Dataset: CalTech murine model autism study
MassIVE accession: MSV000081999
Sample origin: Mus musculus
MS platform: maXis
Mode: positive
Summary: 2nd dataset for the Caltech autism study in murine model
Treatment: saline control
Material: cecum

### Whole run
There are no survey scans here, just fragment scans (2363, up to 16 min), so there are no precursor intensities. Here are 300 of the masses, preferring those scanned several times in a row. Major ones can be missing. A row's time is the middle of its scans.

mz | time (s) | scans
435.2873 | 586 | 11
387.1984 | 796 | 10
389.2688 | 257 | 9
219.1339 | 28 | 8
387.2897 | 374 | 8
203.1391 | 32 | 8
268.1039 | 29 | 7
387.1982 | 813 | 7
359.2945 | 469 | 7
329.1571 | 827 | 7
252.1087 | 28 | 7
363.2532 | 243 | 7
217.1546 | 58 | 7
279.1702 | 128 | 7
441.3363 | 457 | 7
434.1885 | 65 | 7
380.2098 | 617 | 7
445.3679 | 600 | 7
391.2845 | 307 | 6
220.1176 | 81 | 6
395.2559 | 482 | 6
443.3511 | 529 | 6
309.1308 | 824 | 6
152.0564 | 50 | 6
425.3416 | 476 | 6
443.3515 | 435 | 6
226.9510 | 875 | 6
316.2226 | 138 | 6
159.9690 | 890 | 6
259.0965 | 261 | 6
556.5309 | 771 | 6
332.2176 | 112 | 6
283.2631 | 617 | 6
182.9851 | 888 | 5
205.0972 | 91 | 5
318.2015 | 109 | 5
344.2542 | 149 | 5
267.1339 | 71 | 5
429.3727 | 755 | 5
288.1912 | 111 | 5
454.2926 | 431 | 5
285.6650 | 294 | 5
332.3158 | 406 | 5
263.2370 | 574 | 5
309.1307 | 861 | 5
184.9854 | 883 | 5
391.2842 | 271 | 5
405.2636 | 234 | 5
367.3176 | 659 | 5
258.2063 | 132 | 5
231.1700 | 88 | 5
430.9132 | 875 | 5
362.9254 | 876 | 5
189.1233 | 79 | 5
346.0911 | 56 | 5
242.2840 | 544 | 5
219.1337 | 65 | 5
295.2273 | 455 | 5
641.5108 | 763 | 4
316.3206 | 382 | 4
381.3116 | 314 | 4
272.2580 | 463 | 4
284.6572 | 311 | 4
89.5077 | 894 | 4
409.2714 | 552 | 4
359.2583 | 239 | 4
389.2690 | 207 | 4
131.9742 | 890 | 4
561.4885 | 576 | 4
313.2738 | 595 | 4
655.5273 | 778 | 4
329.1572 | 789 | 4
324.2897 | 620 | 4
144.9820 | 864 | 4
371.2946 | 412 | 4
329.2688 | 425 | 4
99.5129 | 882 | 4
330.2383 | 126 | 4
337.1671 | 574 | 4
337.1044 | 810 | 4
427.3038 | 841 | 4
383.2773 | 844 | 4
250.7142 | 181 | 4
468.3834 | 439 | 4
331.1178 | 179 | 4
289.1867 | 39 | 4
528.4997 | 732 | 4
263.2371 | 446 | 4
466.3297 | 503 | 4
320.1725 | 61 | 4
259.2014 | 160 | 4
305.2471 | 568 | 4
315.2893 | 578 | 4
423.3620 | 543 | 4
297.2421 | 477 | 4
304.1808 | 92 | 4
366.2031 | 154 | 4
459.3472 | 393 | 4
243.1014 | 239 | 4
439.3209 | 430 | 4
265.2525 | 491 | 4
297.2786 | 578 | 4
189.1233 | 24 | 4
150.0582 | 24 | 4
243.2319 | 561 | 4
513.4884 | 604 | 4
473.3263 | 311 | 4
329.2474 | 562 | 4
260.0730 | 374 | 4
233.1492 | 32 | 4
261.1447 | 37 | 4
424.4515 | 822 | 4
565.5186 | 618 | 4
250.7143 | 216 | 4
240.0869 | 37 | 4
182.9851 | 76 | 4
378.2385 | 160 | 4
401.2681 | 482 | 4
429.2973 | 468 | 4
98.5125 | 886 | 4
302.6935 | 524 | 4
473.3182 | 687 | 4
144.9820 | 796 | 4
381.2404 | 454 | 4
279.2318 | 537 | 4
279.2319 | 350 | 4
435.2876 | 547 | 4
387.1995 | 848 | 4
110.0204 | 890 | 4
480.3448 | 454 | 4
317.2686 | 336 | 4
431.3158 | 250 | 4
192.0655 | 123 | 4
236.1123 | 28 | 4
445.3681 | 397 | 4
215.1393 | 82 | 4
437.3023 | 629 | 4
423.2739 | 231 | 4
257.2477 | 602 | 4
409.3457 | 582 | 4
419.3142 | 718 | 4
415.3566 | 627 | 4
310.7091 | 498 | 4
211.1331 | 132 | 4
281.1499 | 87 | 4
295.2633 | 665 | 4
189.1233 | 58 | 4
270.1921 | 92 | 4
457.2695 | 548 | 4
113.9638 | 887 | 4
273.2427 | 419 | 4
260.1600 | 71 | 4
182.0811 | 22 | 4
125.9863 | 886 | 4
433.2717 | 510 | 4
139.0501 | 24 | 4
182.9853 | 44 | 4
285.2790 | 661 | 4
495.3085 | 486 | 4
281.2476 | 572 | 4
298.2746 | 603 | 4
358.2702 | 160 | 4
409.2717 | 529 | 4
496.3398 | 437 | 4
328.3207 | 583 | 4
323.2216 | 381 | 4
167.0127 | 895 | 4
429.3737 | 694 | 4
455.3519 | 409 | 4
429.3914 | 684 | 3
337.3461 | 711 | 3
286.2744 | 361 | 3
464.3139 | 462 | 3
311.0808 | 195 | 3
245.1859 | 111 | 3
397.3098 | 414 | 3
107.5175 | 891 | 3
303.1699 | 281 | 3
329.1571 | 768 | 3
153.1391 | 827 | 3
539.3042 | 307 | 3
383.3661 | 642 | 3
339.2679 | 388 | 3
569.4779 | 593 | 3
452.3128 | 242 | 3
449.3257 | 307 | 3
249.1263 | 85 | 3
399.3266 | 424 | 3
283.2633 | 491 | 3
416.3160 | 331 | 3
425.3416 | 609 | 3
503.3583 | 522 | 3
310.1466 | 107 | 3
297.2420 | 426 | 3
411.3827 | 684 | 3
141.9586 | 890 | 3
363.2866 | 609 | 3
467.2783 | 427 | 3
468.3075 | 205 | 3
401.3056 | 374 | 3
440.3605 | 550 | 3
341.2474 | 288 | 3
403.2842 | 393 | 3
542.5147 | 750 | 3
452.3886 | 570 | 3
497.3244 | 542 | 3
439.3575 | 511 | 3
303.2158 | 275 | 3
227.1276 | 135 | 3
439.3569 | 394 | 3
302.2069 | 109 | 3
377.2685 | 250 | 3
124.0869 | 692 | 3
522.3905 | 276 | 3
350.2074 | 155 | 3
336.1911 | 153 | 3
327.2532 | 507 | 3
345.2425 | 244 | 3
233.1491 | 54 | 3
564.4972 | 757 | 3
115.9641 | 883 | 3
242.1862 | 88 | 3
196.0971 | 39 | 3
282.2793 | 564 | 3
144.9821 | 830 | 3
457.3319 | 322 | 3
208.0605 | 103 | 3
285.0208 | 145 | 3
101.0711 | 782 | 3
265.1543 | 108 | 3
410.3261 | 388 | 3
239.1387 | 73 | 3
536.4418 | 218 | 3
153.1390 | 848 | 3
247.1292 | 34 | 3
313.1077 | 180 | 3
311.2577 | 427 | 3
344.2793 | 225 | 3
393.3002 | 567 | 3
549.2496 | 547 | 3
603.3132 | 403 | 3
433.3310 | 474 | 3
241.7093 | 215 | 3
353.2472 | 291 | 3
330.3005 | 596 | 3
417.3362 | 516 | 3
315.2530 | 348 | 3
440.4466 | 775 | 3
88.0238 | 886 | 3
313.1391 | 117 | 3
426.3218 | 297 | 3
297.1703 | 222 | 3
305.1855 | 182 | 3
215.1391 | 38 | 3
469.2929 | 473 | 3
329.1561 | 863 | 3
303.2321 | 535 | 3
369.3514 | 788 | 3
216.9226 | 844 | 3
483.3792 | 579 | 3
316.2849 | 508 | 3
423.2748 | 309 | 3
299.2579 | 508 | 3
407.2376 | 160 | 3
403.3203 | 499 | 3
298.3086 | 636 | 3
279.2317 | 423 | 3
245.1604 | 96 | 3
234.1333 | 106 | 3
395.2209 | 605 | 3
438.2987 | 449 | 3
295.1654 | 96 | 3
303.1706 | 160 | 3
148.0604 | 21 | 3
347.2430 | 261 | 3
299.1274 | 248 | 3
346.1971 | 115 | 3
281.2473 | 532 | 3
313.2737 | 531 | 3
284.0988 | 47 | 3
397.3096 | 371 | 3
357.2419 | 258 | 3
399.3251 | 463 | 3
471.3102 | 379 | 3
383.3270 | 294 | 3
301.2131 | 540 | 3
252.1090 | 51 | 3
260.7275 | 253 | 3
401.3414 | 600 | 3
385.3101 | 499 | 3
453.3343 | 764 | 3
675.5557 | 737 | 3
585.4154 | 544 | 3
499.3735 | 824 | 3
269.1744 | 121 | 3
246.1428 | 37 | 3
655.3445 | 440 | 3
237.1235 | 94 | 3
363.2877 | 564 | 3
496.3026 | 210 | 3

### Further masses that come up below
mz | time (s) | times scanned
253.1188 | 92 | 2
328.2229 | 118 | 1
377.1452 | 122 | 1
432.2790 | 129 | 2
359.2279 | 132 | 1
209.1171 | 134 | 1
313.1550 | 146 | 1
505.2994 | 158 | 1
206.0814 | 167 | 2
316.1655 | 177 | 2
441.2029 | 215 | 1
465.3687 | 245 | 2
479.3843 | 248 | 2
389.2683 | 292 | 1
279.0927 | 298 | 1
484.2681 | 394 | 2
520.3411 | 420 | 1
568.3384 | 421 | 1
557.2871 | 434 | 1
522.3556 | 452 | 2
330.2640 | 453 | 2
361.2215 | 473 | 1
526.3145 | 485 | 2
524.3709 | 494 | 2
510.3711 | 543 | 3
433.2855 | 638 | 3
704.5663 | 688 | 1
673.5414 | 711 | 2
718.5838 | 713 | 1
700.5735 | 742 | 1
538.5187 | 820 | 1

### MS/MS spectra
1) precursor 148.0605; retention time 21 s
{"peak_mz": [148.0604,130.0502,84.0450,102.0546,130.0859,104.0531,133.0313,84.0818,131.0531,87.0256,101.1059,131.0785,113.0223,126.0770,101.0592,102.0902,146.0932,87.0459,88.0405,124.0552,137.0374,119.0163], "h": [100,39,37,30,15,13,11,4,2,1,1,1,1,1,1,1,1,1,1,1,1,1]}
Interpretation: [M+H]+ of C5H9NO4: glutamic acid, NC(CCC(=O)O)C(=O)O. Likely class: Carboxylic acids and derivatives.
Fragment ions: 148.0604 precursor; 130.0502 C5H8NO3+ (loss of H2O); 102.0546 C4H8NO2+ (loss of CH2O2); 84.0450 C4H6NO+ (loss of CH2O2 + H2O)
Structure candidates for C5H9NO4 [M+H]+, most likely first: glutamic acid, NC(CCC(=O)O)C(=O)O, p=0.94; something else, p=0.06

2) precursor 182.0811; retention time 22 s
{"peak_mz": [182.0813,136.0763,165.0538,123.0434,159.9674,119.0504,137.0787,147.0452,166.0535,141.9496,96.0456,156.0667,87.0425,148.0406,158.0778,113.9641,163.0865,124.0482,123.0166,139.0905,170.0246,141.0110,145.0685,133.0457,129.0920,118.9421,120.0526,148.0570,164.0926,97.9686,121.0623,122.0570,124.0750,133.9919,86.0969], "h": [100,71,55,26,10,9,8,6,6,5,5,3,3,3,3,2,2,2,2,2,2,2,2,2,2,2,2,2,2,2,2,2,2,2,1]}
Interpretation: [M+H]+ of C9H11NO3: Tyrosine, NC(Cc1ccc(O)cc1)C(=O)O. Likely class: Carboxylic acids and derivatives. A better scan would help confirm this.
Fragment ions: 182.0813 precursor; 165.0538 C9H9O3+ (loss of NH3); 136.0763 C8H10NO+ tyrosine immonium; 123.0434 C7H7O2+ (loss of C2H5NO)
Structure candidates for C9H11NO3 [M+H]+, most likely first: Tyrosine, NC(Cc1ccc(O)cc1)C(=O)O, p=0.91; something else, p=0.09

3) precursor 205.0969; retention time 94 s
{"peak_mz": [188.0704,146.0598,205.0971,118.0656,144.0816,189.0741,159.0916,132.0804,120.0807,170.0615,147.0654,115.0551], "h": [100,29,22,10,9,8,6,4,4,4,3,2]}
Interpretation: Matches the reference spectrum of Tryptophan. Formula C11H12N2O2, ion [M+H]+, structure NC(Cc1c[nH]c2ccccc12)C(=O)O. The isomer O=C(O)CNCc1c[nH]c2ccccc12 fits about as well. Belongs to Organoheterocyclic compounds / Indoles and derivatives.
Fragment ions: 205.0971 precursor; 188.0704 C11H10NO2+ (loss of NH3); 159.0916 C10H11N2+ (loss of CH2O2); 146.0598 C9H8NO+ (loss of C2H5NO); 144.0816 C10H10N+ (loss of CH3NO2); 132.0804 C9H10N+ (loss of C2H3NO2); 118.0656 C8H8N+ (loss of C3H5NO2); 115.0551 C9H7+ (loss of C2H6N2O2)

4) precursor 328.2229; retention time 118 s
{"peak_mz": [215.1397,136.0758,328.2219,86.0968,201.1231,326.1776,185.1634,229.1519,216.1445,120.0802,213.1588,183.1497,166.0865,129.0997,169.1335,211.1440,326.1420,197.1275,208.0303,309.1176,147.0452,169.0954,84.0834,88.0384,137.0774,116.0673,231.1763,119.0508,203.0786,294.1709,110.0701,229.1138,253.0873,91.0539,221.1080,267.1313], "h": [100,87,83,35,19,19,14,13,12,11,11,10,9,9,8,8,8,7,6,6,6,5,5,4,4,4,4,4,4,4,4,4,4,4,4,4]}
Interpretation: Tentatively Ile-Pro-Val, CCC(C)C(N)C(=O)N1CCCC1C(=O)NC(C(=O)O)C(C)C or a related isomer (C16H29N3O4, [M+H]+).
Fragment ions: 328.2219 precursor; 215.1397 C10H19N2O3+; 213.1588 C11H21N2O2+; 211.1440 C11H19N2O2+; 201.1231 C9H17N2O3+; 197.1275 C10H17N2O2+; 183.1497 C10H19N2O+; 169.1335 C9H17N2O+; 166.0865 C9H12NO2+; 136.0758 C8H10NO+; 120.0802 C8H10N+; 88.0384 C3H6NO2+; 86.0968 C5H12N+
Structure candidates for C16H29N3O4 [M+H]+, most likely first: Ile-Pro-Val, CCC(C)C(N)C(=O)N1CCCC1C(=O)NC(C(=O)O)C(C)C, p=0.14; Leu-Pro-Val, CC(C)CC(N)C(=O)N1CCCC1C(=O)NC(C(=O)O)C(C)C, p=0.06; Leu-Val-Pro, CC(C)CC(N)C(=O)NC(C(=O)N1CCCC1C(=O)O)C(C)C, p=0.03; something else, p=0.77

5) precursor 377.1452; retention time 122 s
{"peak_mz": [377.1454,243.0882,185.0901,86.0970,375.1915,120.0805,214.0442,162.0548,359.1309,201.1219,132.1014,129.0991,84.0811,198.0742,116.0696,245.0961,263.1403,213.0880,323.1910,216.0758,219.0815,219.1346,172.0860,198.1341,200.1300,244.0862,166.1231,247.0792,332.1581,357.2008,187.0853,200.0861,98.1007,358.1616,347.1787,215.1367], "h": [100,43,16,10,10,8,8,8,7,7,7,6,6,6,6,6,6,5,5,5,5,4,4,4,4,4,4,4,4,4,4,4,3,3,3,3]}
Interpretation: Tentatively Riboflavin, Cc1cc2nc3c(=O)[nH]c(=O)nc-3n(CC(O)C(O)C(O)CO)c2cc1C (C17H20N4O6, [M+H]+). Likely class: Pteridines and derivatives.
Fragment ions: 377.1454 precursor; 244.0862 C16H10N3+; 243.0882 C12H11N4O2+; 216.0758 C11H10N3O2+; 198.0742 C7H10N4O3+•; 172.0860 C10H10N3+; 166.1231 C10H16NO+; 162.0548 C9H8NO2+; 132.1014 C6H14NO2+; 120.0805 C8H10N+; 116.0696 C5H10NO2+; 86.0970 C5H12N+; 84.0811 C5H10N+
Structure candidates for C17H20N4O6 [M+H]+, most likely first: Riboflavin, Cc1cc2nc3c(=O)[nH]c(=O)nc-3n(CC(O)C(O)C(O)CO)c2cc1C, p=0.58; Cc1ccc2c(nc3c(=O)[nH]c(=O)nc-3n2CC(O)C(O)C(O)CO)c1C, p=0.10; something else, p=0.32

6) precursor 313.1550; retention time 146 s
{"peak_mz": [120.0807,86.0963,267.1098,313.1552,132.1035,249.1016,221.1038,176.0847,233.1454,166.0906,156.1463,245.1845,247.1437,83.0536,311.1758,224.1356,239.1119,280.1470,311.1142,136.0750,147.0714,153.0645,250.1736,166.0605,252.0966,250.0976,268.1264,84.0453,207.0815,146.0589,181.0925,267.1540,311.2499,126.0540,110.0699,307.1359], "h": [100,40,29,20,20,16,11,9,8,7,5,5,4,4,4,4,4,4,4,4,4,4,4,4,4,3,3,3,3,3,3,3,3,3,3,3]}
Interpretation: Tentatively Phe-Phe, NC(Cc1ccccc1)C(=O)NC(Cc1ccccc1)C(=O)O or a related isomer (C18H20N2O3, [M+H]+). Likely class: Carboxylic acids and derivatives.
Fragment ions: 313.1552 precursor; 249.1016 C16H13N2O+; 247.1437 C14H19N2O2+ (loss of C4H2O); 221.1038 C12H15NO3+•; 120.0807 C8H10N+; 86.0963 C5H12N+

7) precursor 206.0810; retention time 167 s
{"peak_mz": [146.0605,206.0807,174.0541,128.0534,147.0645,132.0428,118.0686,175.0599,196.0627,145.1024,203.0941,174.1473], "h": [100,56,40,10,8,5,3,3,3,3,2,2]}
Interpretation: Tentatively Methyl oxindole-3-acetate, COC(=O)CC1C(=O)Nc2ccccc21 (C11H11NO3, [M+H]+). Likely class: Indoles and derivatives. A better scan would help confirm this.
Fragment ions: 206.0807 precursor; 174.0541 C10H8NO2+ (loss of CH4O); 146.0605 C9H8NO+ (loss of C2H4O2)
Structure candidates for C11H11NO3 [M+H]+, most likely first: Methyl oxindole-3-acetate, COC(=O)CC1C(=O)Nc2ccccc21, p=0.64; 2-(4-oxo-2,3-dihydro-1H-quinolin-2-yl)acetic acid, O=C(O)CC1CC(=O)c2ccccc2N1, p=0.04; something else, p=0.32

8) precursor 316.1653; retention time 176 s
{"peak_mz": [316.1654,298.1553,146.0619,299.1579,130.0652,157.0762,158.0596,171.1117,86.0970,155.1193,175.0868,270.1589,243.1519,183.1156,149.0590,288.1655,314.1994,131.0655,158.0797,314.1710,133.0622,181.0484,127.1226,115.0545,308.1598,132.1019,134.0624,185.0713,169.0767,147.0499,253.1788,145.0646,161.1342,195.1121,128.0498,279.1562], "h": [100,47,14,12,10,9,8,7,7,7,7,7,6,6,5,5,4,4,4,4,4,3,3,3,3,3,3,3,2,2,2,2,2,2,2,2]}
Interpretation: [M+H]+ of C17H21N3O3; probably CC(C)CC1NC(=O)C2CC3(O)c4ccccc4NC3N2C1=O or a near isomer. Likely class: Indoles and derivatives.
Fragment ions: 316.1654 precursor; 298.1553 C17H20N3O2+ (loss of H2O); 270.1589 C16H20N3O+ (loss of CH2O2); 195.1121 C10H15N2O2+; 185.0713 C11H9N2O+; 175.0868 C10H11N2O+; 171.1117 C8H15N2O2+; 169.0767 C11H9N2+; 158.0596 C10H8NO+; 157.0762 C10H9N2+; 149.0590 C9H9O2+; 145.0646 C10H9O+; 132.1019 C6H14NO2+; 130.0652 C9H8N+; 128.0498 C9H6N+; 127.1226 C7H15N2+; 115.0545 C9H7+; 86.0970 C5H12N+
Structure candidates for C17H21N3O3 [M+H]+, most likely first: CC(C)CC1NC(=O)C2CC3(O)c4ccccc4NC3N2C1=O, p=0.43; something else, p=0.57

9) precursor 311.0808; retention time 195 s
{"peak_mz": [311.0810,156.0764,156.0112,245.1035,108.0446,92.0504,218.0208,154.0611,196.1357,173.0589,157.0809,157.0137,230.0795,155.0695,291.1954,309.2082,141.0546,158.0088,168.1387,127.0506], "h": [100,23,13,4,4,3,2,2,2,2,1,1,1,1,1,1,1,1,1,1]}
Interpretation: [M+H]+ of C12H14N4O4S, probably Sulfadimethoxine, COc1cc(NS(=O)(=O)c2ccc(N)cc2)nc(OC)n1. Likely class: Benzene and substituted derivatives.
Fragment ions: 311.0810 precursor; 245.1035 C12H13N4O2+ (loss of H2O2S); 156.0764 C6H10N3O2+ (piece *Nc1cc(OC)nc(OC)n1); 156.0112 C6H6NO2S+ (piece *S(=O)(=O)c1ccc(N)cc1); 154.0611 C6H8N3O2+ (piece *Nc1cc(OC)nc(OC)n1); 108.0446 C6H6NO+
Structure candidates for C12H14N4O4S [M+H]+, most likely first: Sulfadimethoxine, COc1cc(NS(=O)(=O)c2ccc(N)cc2)nc(OC)n1, p=0.79; sulphamoprine, COc1cc(OC)nc(NS(=O)(=O)c2ccc(N)cc2)n1, p=0.09; Sulfadoxine, COc1ncnc(NS(=O)(=O)c2ccc(N)cc2)c1OC, p=0.05; something else, p=0.07

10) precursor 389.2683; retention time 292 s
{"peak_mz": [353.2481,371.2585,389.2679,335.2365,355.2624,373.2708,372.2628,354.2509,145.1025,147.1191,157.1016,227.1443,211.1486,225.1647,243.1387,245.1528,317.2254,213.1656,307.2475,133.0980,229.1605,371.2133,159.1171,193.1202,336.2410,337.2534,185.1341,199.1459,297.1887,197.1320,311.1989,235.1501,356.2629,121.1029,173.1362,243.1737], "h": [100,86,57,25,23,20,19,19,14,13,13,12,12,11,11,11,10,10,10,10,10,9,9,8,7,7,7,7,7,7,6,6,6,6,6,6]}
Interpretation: Tentatively 7-Ketodeoxycholic acid, CC(CCC(=O)O)C1CCC2C3C(=O)CC4CC(O)CCC4(C)C3CC(O)C12C (C24H38O5, [M+H-H2O]+). Likely class: Steroids and steroid derivatives.
Fragment ions: 389.2679 precursor; 371.2585 C24H35O3+ (loss of H2O); 353.2481 C24H33O2+ (loss of 2 H2O); 335.2365 C24H31O+ (loss of 3 H2O); 317.2254 C24H29+; 245.1528 C16H21O2+; 243.1737 C17H23O+; 243.1387 C16H19O2+; 211.1486 C16H19+; 197.1320 C15H17+; 159.1171 C12H15+; 157.1016 C12H13+
Structure candidates, most likely first: 7-Ketodeoxycholic acid, CC(CCC(=O)O)C1CCC2C3C(=O)CC4CC(O)CCC4(C)C3CC(O)C12C as [M+H-H2O]+, p=0.69; CC(CCC(=O)O)C1CCC2C3=CCC4CC(O)CCC4(C)C3=CC(O)C21C as [M+H]+, p=0.04; something else, p=0.27

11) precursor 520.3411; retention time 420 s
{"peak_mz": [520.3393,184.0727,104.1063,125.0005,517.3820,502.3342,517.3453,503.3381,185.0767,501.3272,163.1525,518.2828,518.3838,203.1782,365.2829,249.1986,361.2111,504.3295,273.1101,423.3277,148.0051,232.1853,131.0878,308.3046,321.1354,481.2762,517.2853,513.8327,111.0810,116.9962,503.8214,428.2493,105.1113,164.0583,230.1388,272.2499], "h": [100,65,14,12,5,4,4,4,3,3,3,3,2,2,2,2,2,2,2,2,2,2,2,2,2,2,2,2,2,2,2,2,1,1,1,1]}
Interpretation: Fragments are those of a lysophosphatidylcholine. Mass fits LPC 18:2, C26H50NO7P, as [M+H]+. Double-bond position and branching are not determined.
Fragment ions: 520.3393 precursor; 184.0727 C5H15NO4P+; 125.0005 C2H6O4P+; 104.1063 C5H14NO+

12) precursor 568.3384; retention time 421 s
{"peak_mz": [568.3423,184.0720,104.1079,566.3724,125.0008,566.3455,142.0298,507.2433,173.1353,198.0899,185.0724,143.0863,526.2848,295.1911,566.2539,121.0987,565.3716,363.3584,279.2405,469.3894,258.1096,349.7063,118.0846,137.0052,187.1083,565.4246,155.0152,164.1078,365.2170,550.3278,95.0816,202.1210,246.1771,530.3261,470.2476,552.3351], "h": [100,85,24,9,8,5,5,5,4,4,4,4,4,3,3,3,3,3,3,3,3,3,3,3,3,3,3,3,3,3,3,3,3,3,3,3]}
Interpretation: [M+H]+ of LPC 22:6, C30H50NO7P (rule-based lipid annotation). The chain is known only by its carbons and double bonds.
Fragment ions: 568.3423 precursor; 295.1911 C17H27O4+; 143.0863 C11H11+

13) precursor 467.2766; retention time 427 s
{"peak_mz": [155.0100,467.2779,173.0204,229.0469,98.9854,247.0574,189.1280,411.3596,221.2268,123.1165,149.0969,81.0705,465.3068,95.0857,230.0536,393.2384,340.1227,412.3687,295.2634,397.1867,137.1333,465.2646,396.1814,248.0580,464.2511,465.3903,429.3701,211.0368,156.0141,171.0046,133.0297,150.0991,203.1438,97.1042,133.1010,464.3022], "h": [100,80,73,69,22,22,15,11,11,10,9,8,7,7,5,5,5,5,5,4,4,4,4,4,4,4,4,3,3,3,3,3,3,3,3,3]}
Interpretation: A weak lead: LPG O-16:2, C22H43O8P, [M+H]+.
Fragment ions: 467.2779 precursor; 393.2384 C19H38O6P+ (loss of C3H6O2); 295.2634 C19H35O2+; 247.0574 C6H16O8P+; 229.0469 C6H14O7P+; 221.2268 C16H29+; 189.1280 C13H17O+; 173.0204 C3H10O6P+; 155.0100 C3H8O5P+; 149.0969 C10H13O+; 137.1333 C10H17+; 123.1165 C9H15+; 95.0857 C7H11+; 81.0705 C6H9+

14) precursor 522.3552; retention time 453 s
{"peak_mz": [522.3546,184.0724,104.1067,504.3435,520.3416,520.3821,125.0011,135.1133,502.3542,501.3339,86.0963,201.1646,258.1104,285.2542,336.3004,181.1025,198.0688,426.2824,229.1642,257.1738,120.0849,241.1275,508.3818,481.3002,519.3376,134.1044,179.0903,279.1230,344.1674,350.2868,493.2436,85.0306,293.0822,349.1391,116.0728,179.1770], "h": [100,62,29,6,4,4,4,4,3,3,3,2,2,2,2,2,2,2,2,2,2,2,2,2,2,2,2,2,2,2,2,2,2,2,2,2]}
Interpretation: Level 3: LPC 18:1 | C26H52NO7P | [M+H]+. The chain is known only by its carbons and double bonds.
Fragment ions: 522.3546 precursor; 504.3435 C26H51NO6P+ (loss of H2O); 201.1646 C15H21+; 184.0724 C5H15NO4P+; 104.1067 C5H14NO+; 86.0963 C5H12N+

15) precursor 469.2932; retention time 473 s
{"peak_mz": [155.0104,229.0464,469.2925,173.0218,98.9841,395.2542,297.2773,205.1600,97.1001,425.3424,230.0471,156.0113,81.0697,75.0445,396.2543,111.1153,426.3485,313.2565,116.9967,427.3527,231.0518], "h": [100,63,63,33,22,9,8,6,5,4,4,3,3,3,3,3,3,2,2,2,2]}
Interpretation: [M+H]+ of LPG O-16:1, C22H45O8P.
Fragment ions: 469.2925 precursor; 395.2542 C19H40O6P+ (loss of C3H6O2); 229.0464 C6H14O7P+; 173.0218 C3H10O6P+; 155.0104 C3H8O5P+; 98.9841 H4O4P+

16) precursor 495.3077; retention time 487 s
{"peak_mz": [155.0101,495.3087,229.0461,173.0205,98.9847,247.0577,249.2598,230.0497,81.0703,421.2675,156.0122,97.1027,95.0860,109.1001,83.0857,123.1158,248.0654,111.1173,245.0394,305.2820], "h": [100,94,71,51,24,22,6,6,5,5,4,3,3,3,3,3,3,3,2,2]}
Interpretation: Probably LPG O-18:2, C24H47O8P, as [M+H]+.
Fragment ions: 495.3087 precursor; 247.0577 C6H16O8P+; 229.0461 C6H14O7P+; 173.0205 C3H10O6P+; 155.0101 C3H8O5P+; 98.9847 H4O4P+; 81.0703 C6H9+

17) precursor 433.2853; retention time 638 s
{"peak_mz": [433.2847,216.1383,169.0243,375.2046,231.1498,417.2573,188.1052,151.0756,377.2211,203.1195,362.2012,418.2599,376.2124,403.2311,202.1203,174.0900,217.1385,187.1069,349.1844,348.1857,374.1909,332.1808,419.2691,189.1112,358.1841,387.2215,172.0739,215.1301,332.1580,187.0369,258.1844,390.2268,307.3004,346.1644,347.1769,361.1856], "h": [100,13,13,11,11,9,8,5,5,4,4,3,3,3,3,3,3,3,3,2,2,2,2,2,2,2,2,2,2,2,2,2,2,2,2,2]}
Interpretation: [M+H]+ of C28H36N2O2, probably CCOc1ccc2c(c1)C(C)=CC(C)(C)N2c1cc(OCC)cc2c1NC(C)(C)C=C2C.

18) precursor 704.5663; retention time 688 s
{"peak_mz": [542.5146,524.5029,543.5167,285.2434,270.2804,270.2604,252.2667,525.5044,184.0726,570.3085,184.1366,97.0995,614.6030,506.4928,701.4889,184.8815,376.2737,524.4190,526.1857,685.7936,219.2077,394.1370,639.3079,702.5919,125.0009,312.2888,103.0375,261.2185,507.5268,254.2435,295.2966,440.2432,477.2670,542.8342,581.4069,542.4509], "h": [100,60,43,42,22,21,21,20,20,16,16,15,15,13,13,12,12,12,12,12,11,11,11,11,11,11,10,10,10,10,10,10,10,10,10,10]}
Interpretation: A weak lead: HexCer 33:0;O3, C39H77NO9, [M+H]+.

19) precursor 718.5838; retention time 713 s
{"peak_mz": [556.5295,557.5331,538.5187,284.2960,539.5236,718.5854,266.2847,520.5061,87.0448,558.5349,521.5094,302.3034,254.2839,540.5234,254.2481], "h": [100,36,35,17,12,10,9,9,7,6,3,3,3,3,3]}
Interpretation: A weak lead: HexCer 34:0;O3, C40H79NO9, [M+H]+.
Fragment ions: 718.5854 precursor; 556.5295 C34H70NO4+; 538.5187 C34H68NO3+; 266.2847 C18H36N+; 87.0448 C4H7O2+

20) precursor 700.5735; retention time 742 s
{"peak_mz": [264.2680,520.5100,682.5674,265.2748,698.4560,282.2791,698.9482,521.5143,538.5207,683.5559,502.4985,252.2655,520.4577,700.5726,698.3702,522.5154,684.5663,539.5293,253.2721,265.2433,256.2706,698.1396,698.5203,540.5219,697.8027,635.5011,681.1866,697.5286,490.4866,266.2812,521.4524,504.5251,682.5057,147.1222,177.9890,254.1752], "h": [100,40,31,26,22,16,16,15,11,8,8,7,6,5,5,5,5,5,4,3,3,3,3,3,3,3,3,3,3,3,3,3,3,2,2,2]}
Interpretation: HexCer 18:1;O2/16:0, C40H77NO8, [M+H]+; hexosylceramide by its class-specific fragments. Double-bond positions are not determined.
Fragment ions: 700.5726 precursor; 538.5207 C34H68NO3+; 520.5100 C34H66NO2+; 520.4577 C29H62NO6+; 502.4985 C34H64NO+; 282.2791 C18H36NO+; 264.2680 C18H34N+

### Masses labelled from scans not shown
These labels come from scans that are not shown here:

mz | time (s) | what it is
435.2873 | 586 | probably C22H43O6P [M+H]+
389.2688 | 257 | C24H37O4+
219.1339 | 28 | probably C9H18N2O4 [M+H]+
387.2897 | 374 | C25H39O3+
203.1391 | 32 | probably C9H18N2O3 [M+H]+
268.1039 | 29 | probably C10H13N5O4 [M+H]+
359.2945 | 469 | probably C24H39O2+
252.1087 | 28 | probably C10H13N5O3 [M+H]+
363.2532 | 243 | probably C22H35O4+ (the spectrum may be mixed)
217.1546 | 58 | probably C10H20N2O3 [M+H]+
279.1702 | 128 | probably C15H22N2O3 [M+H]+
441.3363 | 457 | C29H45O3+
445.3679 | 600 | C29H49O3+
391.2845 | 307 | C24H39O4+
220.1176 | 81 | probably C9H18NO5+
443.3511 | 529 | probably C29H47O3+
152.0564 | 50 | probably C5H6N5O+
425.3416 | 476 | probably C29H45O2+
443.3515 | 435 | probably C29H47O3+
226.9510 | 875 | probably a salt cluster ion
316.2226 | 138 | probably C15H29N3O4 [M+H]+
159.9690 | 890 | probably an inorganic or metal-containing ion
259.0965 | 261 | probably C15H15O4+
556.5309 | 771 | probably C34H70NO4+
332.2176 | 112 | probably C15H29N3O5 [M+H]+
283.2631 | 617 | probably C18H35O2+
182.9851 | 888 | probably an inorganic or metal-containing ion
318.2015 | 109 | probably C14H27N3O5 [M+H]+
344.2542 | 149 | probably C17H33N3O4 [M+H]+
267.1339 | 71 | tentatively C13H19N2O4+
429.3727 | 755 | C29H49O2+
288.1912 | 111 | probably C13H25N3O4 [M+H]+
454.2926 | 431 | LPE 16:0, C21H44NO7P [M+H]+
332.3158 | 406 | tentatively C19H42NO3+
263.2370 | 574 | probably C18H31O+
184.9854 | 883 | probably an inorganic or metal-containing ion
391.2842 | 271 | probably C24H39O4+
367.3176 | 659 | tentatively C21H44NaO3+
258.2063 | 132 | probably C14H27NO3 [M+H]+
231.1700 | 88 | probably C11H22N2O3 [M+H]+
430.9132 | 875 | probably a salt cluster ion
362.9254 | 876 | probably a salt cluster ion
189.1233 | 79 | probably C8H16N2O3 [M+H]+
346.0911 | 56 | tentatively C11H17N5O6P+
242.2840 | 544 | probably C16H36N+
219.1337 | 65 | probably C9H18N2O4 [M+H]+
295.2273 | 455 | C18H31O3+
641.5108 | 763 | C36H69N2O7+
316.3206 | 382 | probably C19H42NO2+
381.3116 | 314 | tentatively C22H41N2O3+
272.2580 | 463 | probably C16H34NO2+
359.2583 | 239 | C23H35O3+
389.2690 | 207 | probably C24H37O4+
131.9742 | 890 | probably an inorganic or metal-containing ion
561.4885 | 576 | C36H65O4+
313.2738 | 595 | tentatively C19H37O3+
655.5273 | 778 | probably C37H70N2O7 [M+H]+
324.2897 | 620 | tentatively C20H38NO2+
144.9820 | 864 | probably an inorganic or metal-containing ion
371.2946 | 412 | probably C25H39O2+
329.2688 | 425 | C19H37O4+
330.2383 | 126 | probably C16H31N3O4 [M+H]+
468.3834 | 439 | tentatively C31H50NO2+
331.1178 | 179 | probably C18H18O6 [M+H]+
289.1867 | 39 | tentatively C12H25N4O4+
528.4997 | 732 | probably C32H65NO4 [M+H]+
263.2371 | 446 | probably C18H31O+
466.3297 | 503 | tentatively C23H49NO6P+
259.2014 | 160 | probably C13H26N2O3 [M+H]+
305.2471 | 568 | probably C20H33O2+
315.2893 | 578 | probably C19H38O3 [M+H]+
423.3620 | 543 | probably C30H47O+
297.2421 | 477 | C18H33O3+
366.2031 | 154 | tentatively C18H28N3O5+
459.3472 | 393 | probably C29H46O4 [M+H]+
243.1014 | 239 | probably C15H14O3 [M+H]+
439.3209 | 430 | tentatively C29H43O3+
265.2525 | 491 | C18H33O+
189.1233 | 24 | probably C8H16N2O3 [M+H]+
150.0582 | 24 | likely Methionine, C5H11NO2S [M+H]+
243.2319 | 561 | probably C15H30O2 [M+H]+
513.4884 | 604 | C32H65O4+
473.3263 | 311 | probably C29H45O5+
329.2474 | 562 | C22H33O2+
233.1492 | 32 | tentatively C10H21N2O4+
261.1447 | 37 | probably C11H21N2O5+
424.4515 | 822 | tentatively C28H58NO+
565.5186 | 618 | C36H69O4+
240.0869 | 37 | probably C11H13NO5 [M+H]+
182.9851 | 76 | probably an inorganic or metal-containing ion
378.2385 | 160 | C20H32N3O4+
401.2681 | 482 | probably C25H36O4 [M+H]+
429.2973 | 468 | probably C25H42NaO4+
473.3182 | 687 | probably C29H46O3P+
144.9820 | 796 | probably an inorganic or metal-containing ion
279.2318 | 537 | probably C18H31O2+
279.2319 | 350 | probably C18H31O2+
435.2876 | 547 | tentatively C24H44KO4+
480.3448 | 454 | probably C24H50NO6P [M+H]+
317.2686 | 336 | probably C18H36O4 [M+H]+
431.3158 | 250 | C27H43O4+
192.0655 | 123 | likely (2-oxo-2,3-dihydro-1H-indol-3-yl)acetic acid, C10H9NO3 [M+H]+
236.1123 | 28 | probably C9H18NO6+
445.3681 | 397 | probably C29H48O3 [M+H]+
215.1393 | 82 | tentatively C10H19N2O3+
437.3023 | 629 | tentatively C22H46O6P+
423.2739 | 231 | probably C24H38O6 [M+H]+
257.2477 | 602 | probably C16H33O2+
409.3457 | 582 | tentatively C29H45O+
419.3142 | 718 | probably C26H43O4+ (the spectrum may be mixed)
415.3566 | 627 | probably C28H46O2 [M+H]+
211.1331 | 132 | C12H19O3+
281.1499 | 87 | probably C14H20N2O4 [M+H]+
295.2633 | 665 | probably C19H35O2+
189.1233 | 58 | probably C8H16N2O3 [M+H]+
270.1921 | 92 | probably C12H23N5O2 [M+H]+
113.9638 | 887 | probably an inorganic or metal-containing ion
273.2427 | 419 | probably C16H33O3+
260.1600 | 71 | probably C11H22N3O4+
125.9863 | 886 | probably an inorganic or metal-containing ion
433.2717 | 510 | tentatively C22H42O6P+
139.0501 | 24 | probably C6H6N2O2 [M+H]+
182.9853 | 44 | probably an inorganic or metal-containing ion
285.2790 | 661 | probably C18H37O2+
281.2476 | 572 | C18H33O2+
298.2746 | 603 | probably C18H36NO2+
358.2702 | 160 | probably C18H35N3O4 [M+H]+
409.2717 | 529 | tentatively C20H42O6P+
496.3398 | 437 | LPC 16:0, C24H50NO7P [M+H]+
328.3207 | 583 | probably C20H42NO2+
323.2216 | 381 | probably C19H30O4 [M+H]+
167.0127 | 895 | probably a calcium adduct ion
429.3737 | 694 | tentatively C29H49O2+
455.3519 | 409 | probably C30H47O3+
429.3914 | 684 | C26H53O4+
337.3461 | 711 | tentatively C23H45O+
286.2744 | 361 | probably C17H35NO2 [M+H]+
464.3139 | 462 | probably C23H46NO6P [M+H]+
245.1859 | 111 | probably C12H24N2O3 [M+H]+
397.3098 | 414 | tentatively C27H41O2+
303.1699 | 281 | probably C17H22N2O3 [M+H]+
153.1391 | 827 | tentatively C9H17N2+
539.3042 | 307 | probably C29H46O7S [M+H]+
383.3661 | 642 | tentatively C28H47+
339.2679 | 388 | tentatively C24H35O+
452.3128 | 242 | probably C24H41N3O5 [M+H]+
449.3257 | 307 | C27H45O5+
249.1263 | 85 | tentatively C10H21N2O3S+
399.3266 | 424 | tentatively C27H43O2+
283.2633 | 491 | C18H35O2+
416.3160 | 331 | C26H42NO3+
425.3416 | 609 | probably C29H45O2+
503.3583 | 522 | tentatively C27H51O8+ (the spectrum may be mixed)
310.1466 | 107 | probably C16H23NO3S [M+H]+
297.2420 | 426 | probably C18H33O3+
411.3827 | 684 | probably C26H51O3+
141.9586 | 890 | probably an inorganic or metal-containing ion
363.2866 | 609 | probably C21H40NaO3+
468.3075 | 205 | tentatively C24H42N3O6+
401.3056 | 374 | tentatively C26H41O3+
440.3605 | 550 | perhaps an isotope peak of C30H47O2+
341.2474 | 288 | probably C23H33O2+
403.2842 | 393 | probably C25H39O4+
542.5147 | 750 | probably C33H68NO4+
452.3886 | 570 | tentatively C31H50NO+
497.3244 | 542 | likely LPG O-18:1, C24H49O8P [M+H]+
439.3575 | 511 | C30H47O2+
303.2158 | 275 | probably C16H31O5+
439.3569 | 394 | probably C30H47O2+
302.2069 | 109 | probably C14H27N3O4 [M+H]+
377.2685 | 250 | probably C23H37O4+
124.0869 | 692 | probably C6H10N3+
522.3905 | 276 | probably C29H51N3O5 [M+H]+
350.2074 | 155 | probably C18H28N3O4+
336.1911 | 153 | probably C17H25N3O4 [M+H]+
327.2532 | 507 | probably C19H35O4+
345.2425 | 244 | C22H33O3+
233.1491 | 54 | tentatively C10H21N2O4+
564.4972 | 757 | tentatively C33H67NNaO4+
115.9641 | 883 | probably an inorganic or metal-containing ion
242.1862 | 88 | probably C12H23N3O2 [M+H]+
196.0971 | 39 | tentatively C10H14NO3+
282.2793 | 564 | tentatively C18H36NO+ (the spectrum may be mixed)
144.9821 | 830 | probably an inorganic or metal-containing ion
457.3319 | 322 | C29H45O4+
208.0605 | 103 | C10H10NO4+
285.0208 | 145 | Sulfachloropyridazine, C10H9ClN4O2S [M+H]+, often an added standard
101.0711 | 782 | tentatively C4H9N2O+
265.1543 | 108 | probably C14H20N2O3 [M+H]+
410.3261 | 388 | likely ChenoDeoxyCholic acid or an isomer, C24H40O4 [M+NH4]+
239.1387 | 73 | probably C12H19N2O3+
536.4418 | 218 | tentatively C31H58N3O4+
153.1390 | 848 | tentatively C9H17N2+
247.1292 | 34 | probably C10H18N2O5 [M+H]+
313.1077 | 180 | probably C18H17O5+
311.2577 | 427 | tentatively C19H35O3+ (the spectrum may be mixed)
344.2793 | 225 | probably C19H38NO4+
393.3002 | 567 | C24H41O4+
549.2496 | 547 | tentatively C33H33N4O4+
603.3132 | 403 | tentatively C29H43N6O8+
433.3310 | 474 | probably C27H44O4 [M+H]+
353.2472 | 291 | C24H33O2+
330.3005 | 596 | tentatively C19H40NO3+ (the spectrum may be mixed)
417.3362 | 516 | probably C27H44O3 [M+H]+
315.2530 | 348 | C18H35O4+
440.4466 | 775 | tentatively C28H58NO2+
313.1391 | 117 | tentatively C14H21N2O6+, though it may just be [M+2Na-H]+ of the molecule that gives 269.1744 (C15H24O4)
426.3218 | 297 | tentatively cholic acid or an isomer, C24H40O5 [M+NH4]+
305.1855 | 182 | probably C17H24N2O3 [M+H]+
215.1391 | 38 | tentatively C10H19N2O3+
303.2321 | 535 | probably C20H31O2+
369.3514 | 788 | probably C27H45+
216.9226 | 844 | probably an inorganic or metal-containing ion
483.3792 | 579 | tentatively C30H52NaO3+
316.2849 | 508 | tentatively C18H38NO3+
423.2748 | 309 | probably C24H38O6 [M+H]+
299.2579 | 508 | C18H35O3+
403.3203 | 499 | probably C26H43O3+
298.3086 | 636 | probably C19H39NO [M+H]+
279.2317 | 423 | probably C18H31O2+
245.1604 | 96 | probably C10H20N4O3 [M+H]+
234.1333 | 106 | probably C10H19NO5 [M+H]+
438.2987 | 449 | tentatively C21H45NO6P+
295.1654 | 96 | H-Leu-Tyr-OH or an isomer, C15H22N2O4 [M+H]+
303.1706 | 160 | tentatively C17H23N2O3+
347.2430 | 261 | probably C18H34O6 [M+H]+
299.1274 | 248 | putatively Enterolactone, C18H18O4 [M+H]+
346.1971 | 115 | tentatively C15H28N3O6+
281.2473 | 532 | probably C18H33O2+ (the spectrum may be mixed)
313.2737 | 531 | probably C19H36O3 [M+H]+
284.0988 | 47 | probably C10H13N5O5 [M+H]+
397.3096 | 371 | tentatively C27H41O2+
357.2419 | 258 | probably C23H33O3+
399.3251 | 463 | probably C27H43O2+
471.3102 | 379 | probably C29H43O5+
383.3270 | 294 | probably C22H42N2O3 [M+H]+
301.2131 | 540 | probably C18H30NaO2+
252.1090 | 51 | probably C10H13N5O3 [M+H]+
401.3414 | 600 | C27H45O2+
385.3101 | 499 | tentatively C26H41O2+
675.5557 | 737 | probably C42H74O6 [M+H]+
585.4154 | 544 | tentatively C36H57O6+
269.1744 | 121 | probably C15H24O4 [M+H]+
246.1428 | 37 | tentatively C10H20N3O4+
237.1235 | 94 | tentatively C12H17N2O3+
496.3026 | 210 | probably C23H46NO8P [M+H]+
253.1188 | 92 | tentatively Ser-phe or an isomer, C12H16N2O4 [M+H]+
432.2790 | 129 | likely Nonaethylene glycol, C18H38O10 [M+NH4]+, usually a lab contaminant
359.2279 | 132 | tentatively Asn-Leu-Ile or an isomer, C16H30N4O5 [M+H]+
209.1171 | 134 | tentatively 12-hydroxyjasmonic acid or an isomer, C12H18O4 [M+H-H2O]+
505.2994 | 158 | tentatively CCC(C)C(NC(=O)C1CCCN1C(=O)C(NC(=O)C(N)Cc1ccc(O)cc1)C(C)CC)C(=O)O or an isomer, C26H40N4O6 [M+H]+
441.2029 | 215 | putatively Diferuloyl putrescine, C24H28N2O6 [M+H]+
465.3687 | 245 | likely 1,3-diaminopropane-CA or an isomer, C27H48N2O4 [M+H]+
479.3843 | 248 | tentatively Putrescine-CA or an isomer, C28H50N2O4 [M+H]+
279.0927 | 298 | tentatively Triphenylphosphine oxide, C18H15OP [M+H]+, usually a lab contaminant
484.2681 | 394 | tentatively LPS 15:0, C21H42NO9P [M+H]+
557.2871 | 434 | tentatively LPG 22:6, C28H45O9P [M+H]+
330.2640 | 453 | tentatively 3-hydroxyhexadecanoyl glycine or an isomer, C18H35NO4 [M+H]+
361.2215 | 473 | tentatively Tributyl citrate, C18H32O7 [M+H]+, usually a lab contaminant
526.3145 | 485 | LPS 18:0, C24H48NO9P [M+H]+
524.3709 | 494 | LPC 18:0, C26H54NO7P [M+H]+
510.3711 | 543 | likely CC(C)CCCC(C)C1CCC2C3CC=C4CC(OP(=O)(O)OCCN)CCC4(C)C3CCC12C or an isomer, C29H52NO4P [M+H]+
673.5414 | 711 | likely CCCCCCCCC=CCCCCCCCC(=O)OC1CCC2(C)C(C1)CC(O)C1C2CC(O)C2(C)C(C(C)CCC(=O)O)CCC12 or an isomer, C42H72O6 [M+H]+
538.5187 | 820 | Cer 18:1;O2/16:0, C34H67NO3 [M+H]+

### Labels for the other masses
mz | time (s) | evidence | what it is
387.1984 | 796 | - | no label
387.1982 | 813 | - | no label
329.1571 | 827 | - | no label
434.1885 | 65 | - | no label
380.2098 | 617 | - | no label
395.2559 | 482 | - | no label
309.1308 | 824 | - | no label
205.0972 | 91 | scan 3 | putatively Tryptophan or an isomer, C11H12N2O2 [M+H]+
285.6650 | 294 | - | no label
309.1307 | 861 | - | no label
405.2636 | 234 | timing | probably [M+H-H2O]+ of the molecule that gives 423.2739 (C24H38O6)
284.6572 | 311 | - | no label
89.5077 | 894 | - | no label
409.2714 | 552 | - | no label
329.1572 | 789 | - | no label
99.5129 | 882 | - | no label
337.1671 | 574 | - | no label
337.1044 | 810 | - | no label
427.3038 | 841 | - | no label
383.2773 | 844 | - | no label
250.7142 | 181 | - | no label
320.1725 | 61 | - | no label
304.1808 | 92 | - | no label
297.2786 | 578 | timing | probably [M+H-H2O]+ of the molecule that gives 315.2893 (C19H38O3)
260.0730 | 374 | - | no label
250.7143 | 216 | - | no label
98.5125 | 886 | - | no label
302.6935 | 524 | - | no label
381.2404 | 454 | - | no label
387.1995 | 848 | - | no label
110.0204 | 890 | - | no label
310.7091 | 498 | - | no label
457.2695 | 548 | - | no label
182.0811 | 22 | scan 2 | likely Tyrosine, C9H11NO3 [M+H]+
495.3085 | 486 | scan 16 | likely LPG O-18:2, C24H47O8P [M+H]+
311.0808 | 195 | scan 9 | likely Sulfadimethoxine, C12H14N4O4S [M+H]+, often an added standard
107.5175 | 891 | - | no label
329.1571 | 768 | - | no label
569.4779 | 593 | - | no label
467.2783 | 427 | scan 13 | tentatively LPG O-16:2, C22H43O8P [M+H]+
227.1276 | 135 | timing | probably [M+H]+ of the molecule that gives 209.1171 (tentatively 12-hydroxyjasmonic acid or an isomer)
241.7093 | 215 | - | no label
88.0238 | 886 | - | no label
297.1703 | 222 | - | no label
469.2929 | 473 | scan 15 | LPG O-16:1, C22H45O8P [M+H]+
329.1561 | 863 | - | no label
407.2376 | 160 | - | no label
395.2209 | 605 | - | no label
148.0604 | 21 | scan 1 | glutamic acid, C5H9NO4 [M+H]+
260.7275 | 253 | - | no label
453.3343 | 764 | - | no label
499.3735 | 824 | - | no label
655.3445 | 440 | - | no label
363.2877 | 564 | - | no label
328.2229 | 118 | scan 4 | tentatively Ile-Pro-Val or an isomer, C16H29N3O4 [M+H]+
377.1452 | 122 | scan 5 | tentatively Riboflavin, C17H20N4O6 [M+H]+
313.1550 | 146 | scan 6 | tentatively Phe-Phe or an isomer, C18H20N2O3 [M+H]+
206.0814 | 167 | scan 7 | tentatively Methyl oxindole-3-acetate, C11H11NO3 [M+H]+
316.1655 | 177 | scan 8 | likely CC(C)CC1NC(=O)C2CC3(O)c4ccccc4NC3N2C1=O or an isomer, C17H21N3O3 [M+H]+
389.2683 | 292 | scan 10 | tentatively 7-Ketodeoxycholic acid, C24H38O5 [M+H-H2O]+
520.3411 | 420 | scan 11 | LPC 18:2, C26H50NO7P [M+H]+
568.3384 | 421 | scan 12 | LPC 22:6, C30H50NO7P [M+H]+
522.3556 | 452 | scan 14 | LPC 18:1, C26H52NO7P [M+H]+
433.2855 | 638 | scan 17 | likely CCOc1ccc2c(c1)C(C)=CC(C)(C)N2c1cc(OCC)cc2c1NC(C)(C)C=C2C, C28H36N2O2 [M+H]+, usually a lab contaminant
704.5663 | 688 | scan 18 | tentatively HexCer 33:0;O3, C39H77NO9 [M+H]+
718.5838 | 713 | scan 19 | tentatively HexCer 34:0;O3, C40H79NO9 [M+H]+
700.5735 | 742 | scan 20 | HexCer 18:1;O2/16:0, C40H77NO8 [M+H]+

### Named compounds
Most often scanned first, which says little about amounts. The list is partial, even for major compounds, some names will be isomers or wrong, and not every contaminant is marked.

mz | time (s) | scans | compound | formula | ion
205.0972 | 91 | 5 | putatively Tryptophan or an isomer | C11H12N2O2 | [M+H]+
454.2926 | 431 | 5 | LPE 16:0 | C21H44NO7P | [M+H]+
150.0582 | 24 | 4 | likely Methionine | C5H11NO2S | [M+H]+
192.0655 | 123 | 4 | likely (2-oxo-2,3-dihydro-1H-indol-3-yl)acetic acid | C10H9NO3 | [M+H]+
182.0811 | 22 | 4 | likely Tyrosine | C9H11NO3 | [M+H]+
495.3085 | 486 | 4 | likely LPG O-18:2 | C24H47O8P | [M+H]+
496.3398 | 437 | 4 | LPC 16:0 | C24H50NO7P | [M+H]+
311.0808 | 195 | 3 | likely Sulfadimethoxine, often an added standard | C12H14N4O4S | [M+H]+
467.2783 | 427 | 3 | tentatively LPG O-16:2 | C22H43O8P | [M+H]+
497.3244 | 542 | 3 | likely LPG O-18:1 | C24H49O8P | [M+H]+
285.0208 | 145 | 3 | Sulfachloropyridazine, often an added standard | C10H9ClN4O2S | [M+H]+
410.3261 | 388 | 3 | likely ChenoDeoxyCholic acid or an isomer | C24H40O4 | [M+NH4]+
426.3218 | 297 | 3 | tentatively cholic acid or an isomer | C24H40O5 | [M+NH4]+
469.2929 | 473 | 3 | LPG O-16:1 | C22H45O8P | [M+H]+
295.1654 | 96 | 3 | H-Leu-Tyr-OH or an isomer | C15H22N2O4 | [M+H]+
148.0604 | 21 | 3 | glutamic acid | C5H9NO4 | [M+H]+
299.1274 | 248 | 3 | putatively Enterolactone | C18H18O4 | [M+H]+
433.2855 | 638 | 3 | likely CCOc1ccc2c(c1)C(C)=CC(C)(C)N2c1cc(OCC)cc2c1NC(C)(C)C=C2C, usually a lab contaminant | C28H36N2O2 | [M+H]+
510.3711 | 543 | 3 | likely CC(C)CCCC(C)C1CCC2C3CC=C4CC(OP(=O)(O)OCCN)CCC4(C)C3CCC12C or an isomer | C29H52NO4P | [M+H]+
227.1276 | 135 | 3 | tentatively 12-hydroxyjasmonic acid or an isomer | C12H18O4 | probably [M+H]+
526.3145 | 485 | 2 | LPS 18:0 | C24H48NO9P | [M+H]+
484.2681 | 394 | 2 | tentatively LPS 15:0 | C21H42NO9P | [M+H]+
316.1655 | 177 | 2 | likely CC(C)CC1NC(=O)C2CC3(O)c4ccccc4NC3N2C1=O or an isomer | C17H21N3O3 | [M+H]+
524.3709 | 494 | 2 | LPC 18:0 | C26H54NO7P | [M+H]+
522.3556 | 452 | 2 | LPC 18:1 | C26H52NO7P | [M+H]+
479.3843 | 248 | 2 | tentatively Putrescine-CA or an isomer | C28H50N2O4 | [M+H]+
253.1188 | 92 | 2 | tentatively Ser-phe or an isomer | C12H16N2O4 | [M+H]+
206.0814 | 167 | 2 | tentatively Methyl oxindole-3-acetate | C11H11NO3 | [M+H]+
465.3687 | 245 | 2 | likely 1,3-diaminopropane-CA or an isomer | C27H48N2O4 | [M+H]+
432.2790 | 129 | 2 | likely Nonaethylene glycol, usually a lab contaminant | C18H38O10 | [M+NH4]+
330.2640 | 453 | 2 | tentatively 3-hydroxyhexadecanoyl glycine or an isomer | C18H35NO4 | [M+H]+
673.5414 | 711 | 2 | likely CCCCCCCCC=CCCCCCCCC(=O)OC1CCC2(C)C(C1)CC(O)C1C2CC(O)C2(C)C(C(C)CCC(=O)O)CCC12 or an isomer | C42H72O6 | [M+H]+
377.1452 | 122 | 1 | tentatively Riboflavin | C17H20N4O6 | [M+H]+
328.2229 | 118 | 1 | tentatively Ile-Pro-Val or an isomer | C16H29N3O4 | [M+H]+
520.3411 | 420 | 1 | LPC 18:2 | C26H50NO7P | [M+H]+
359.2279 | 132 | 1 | tentatively Asn-Leu-Ile or an isomer | C16H30N4O5 | [M+H]+
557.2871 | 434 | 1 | tentatively LPG 22:6 | C28H45O9P | [M+H]+
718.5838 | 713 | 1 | tentatively HexCer 34:0;O3 | C40H79NO9 | [M+H]+
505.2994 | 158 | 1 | tentatively CCC(C)C(NC(=O)C1CCCN1C(=O)C(NC(=O)C(N)Cc1ccc(O)cc1)C(C)CC)C(=O)O or an isomer | C26H40N4O6 | [M+H]+
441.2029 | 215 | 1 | putatively Diferuloyl putrescine | C24H28N2O6 | [M+H]+
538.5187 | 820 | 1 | Cer 18:1;O2/16:0 | C34H67NO3 | [M+H]+
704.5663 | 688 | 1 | tentatively HexCer 33:0;O3 | C39H77NO9 | [M+H]+
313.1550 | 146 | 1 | tentatively Phe-Phe or an isomer | C18H20N2O3 | [M+H]+
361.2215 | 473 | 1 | tentatively Tributyl citrate, usually a lab contaminant | C18H32O7 | [M+H]+
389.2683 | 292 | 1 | tentatively 7-Ketodeoxycholic acid | C24H38O5 | [M+H-H2O]+
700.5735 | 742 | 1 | HexCer 18:1;O2/16:0 | C40H77NO8 | [M+H]+
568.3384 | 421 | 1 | LPC 22:6 | C30H50NO7P | [M+H]+
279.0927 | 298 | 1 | tentatively Triphenylphosphine oxide, usually a lab contaminant | C18H15OP | [M+H]+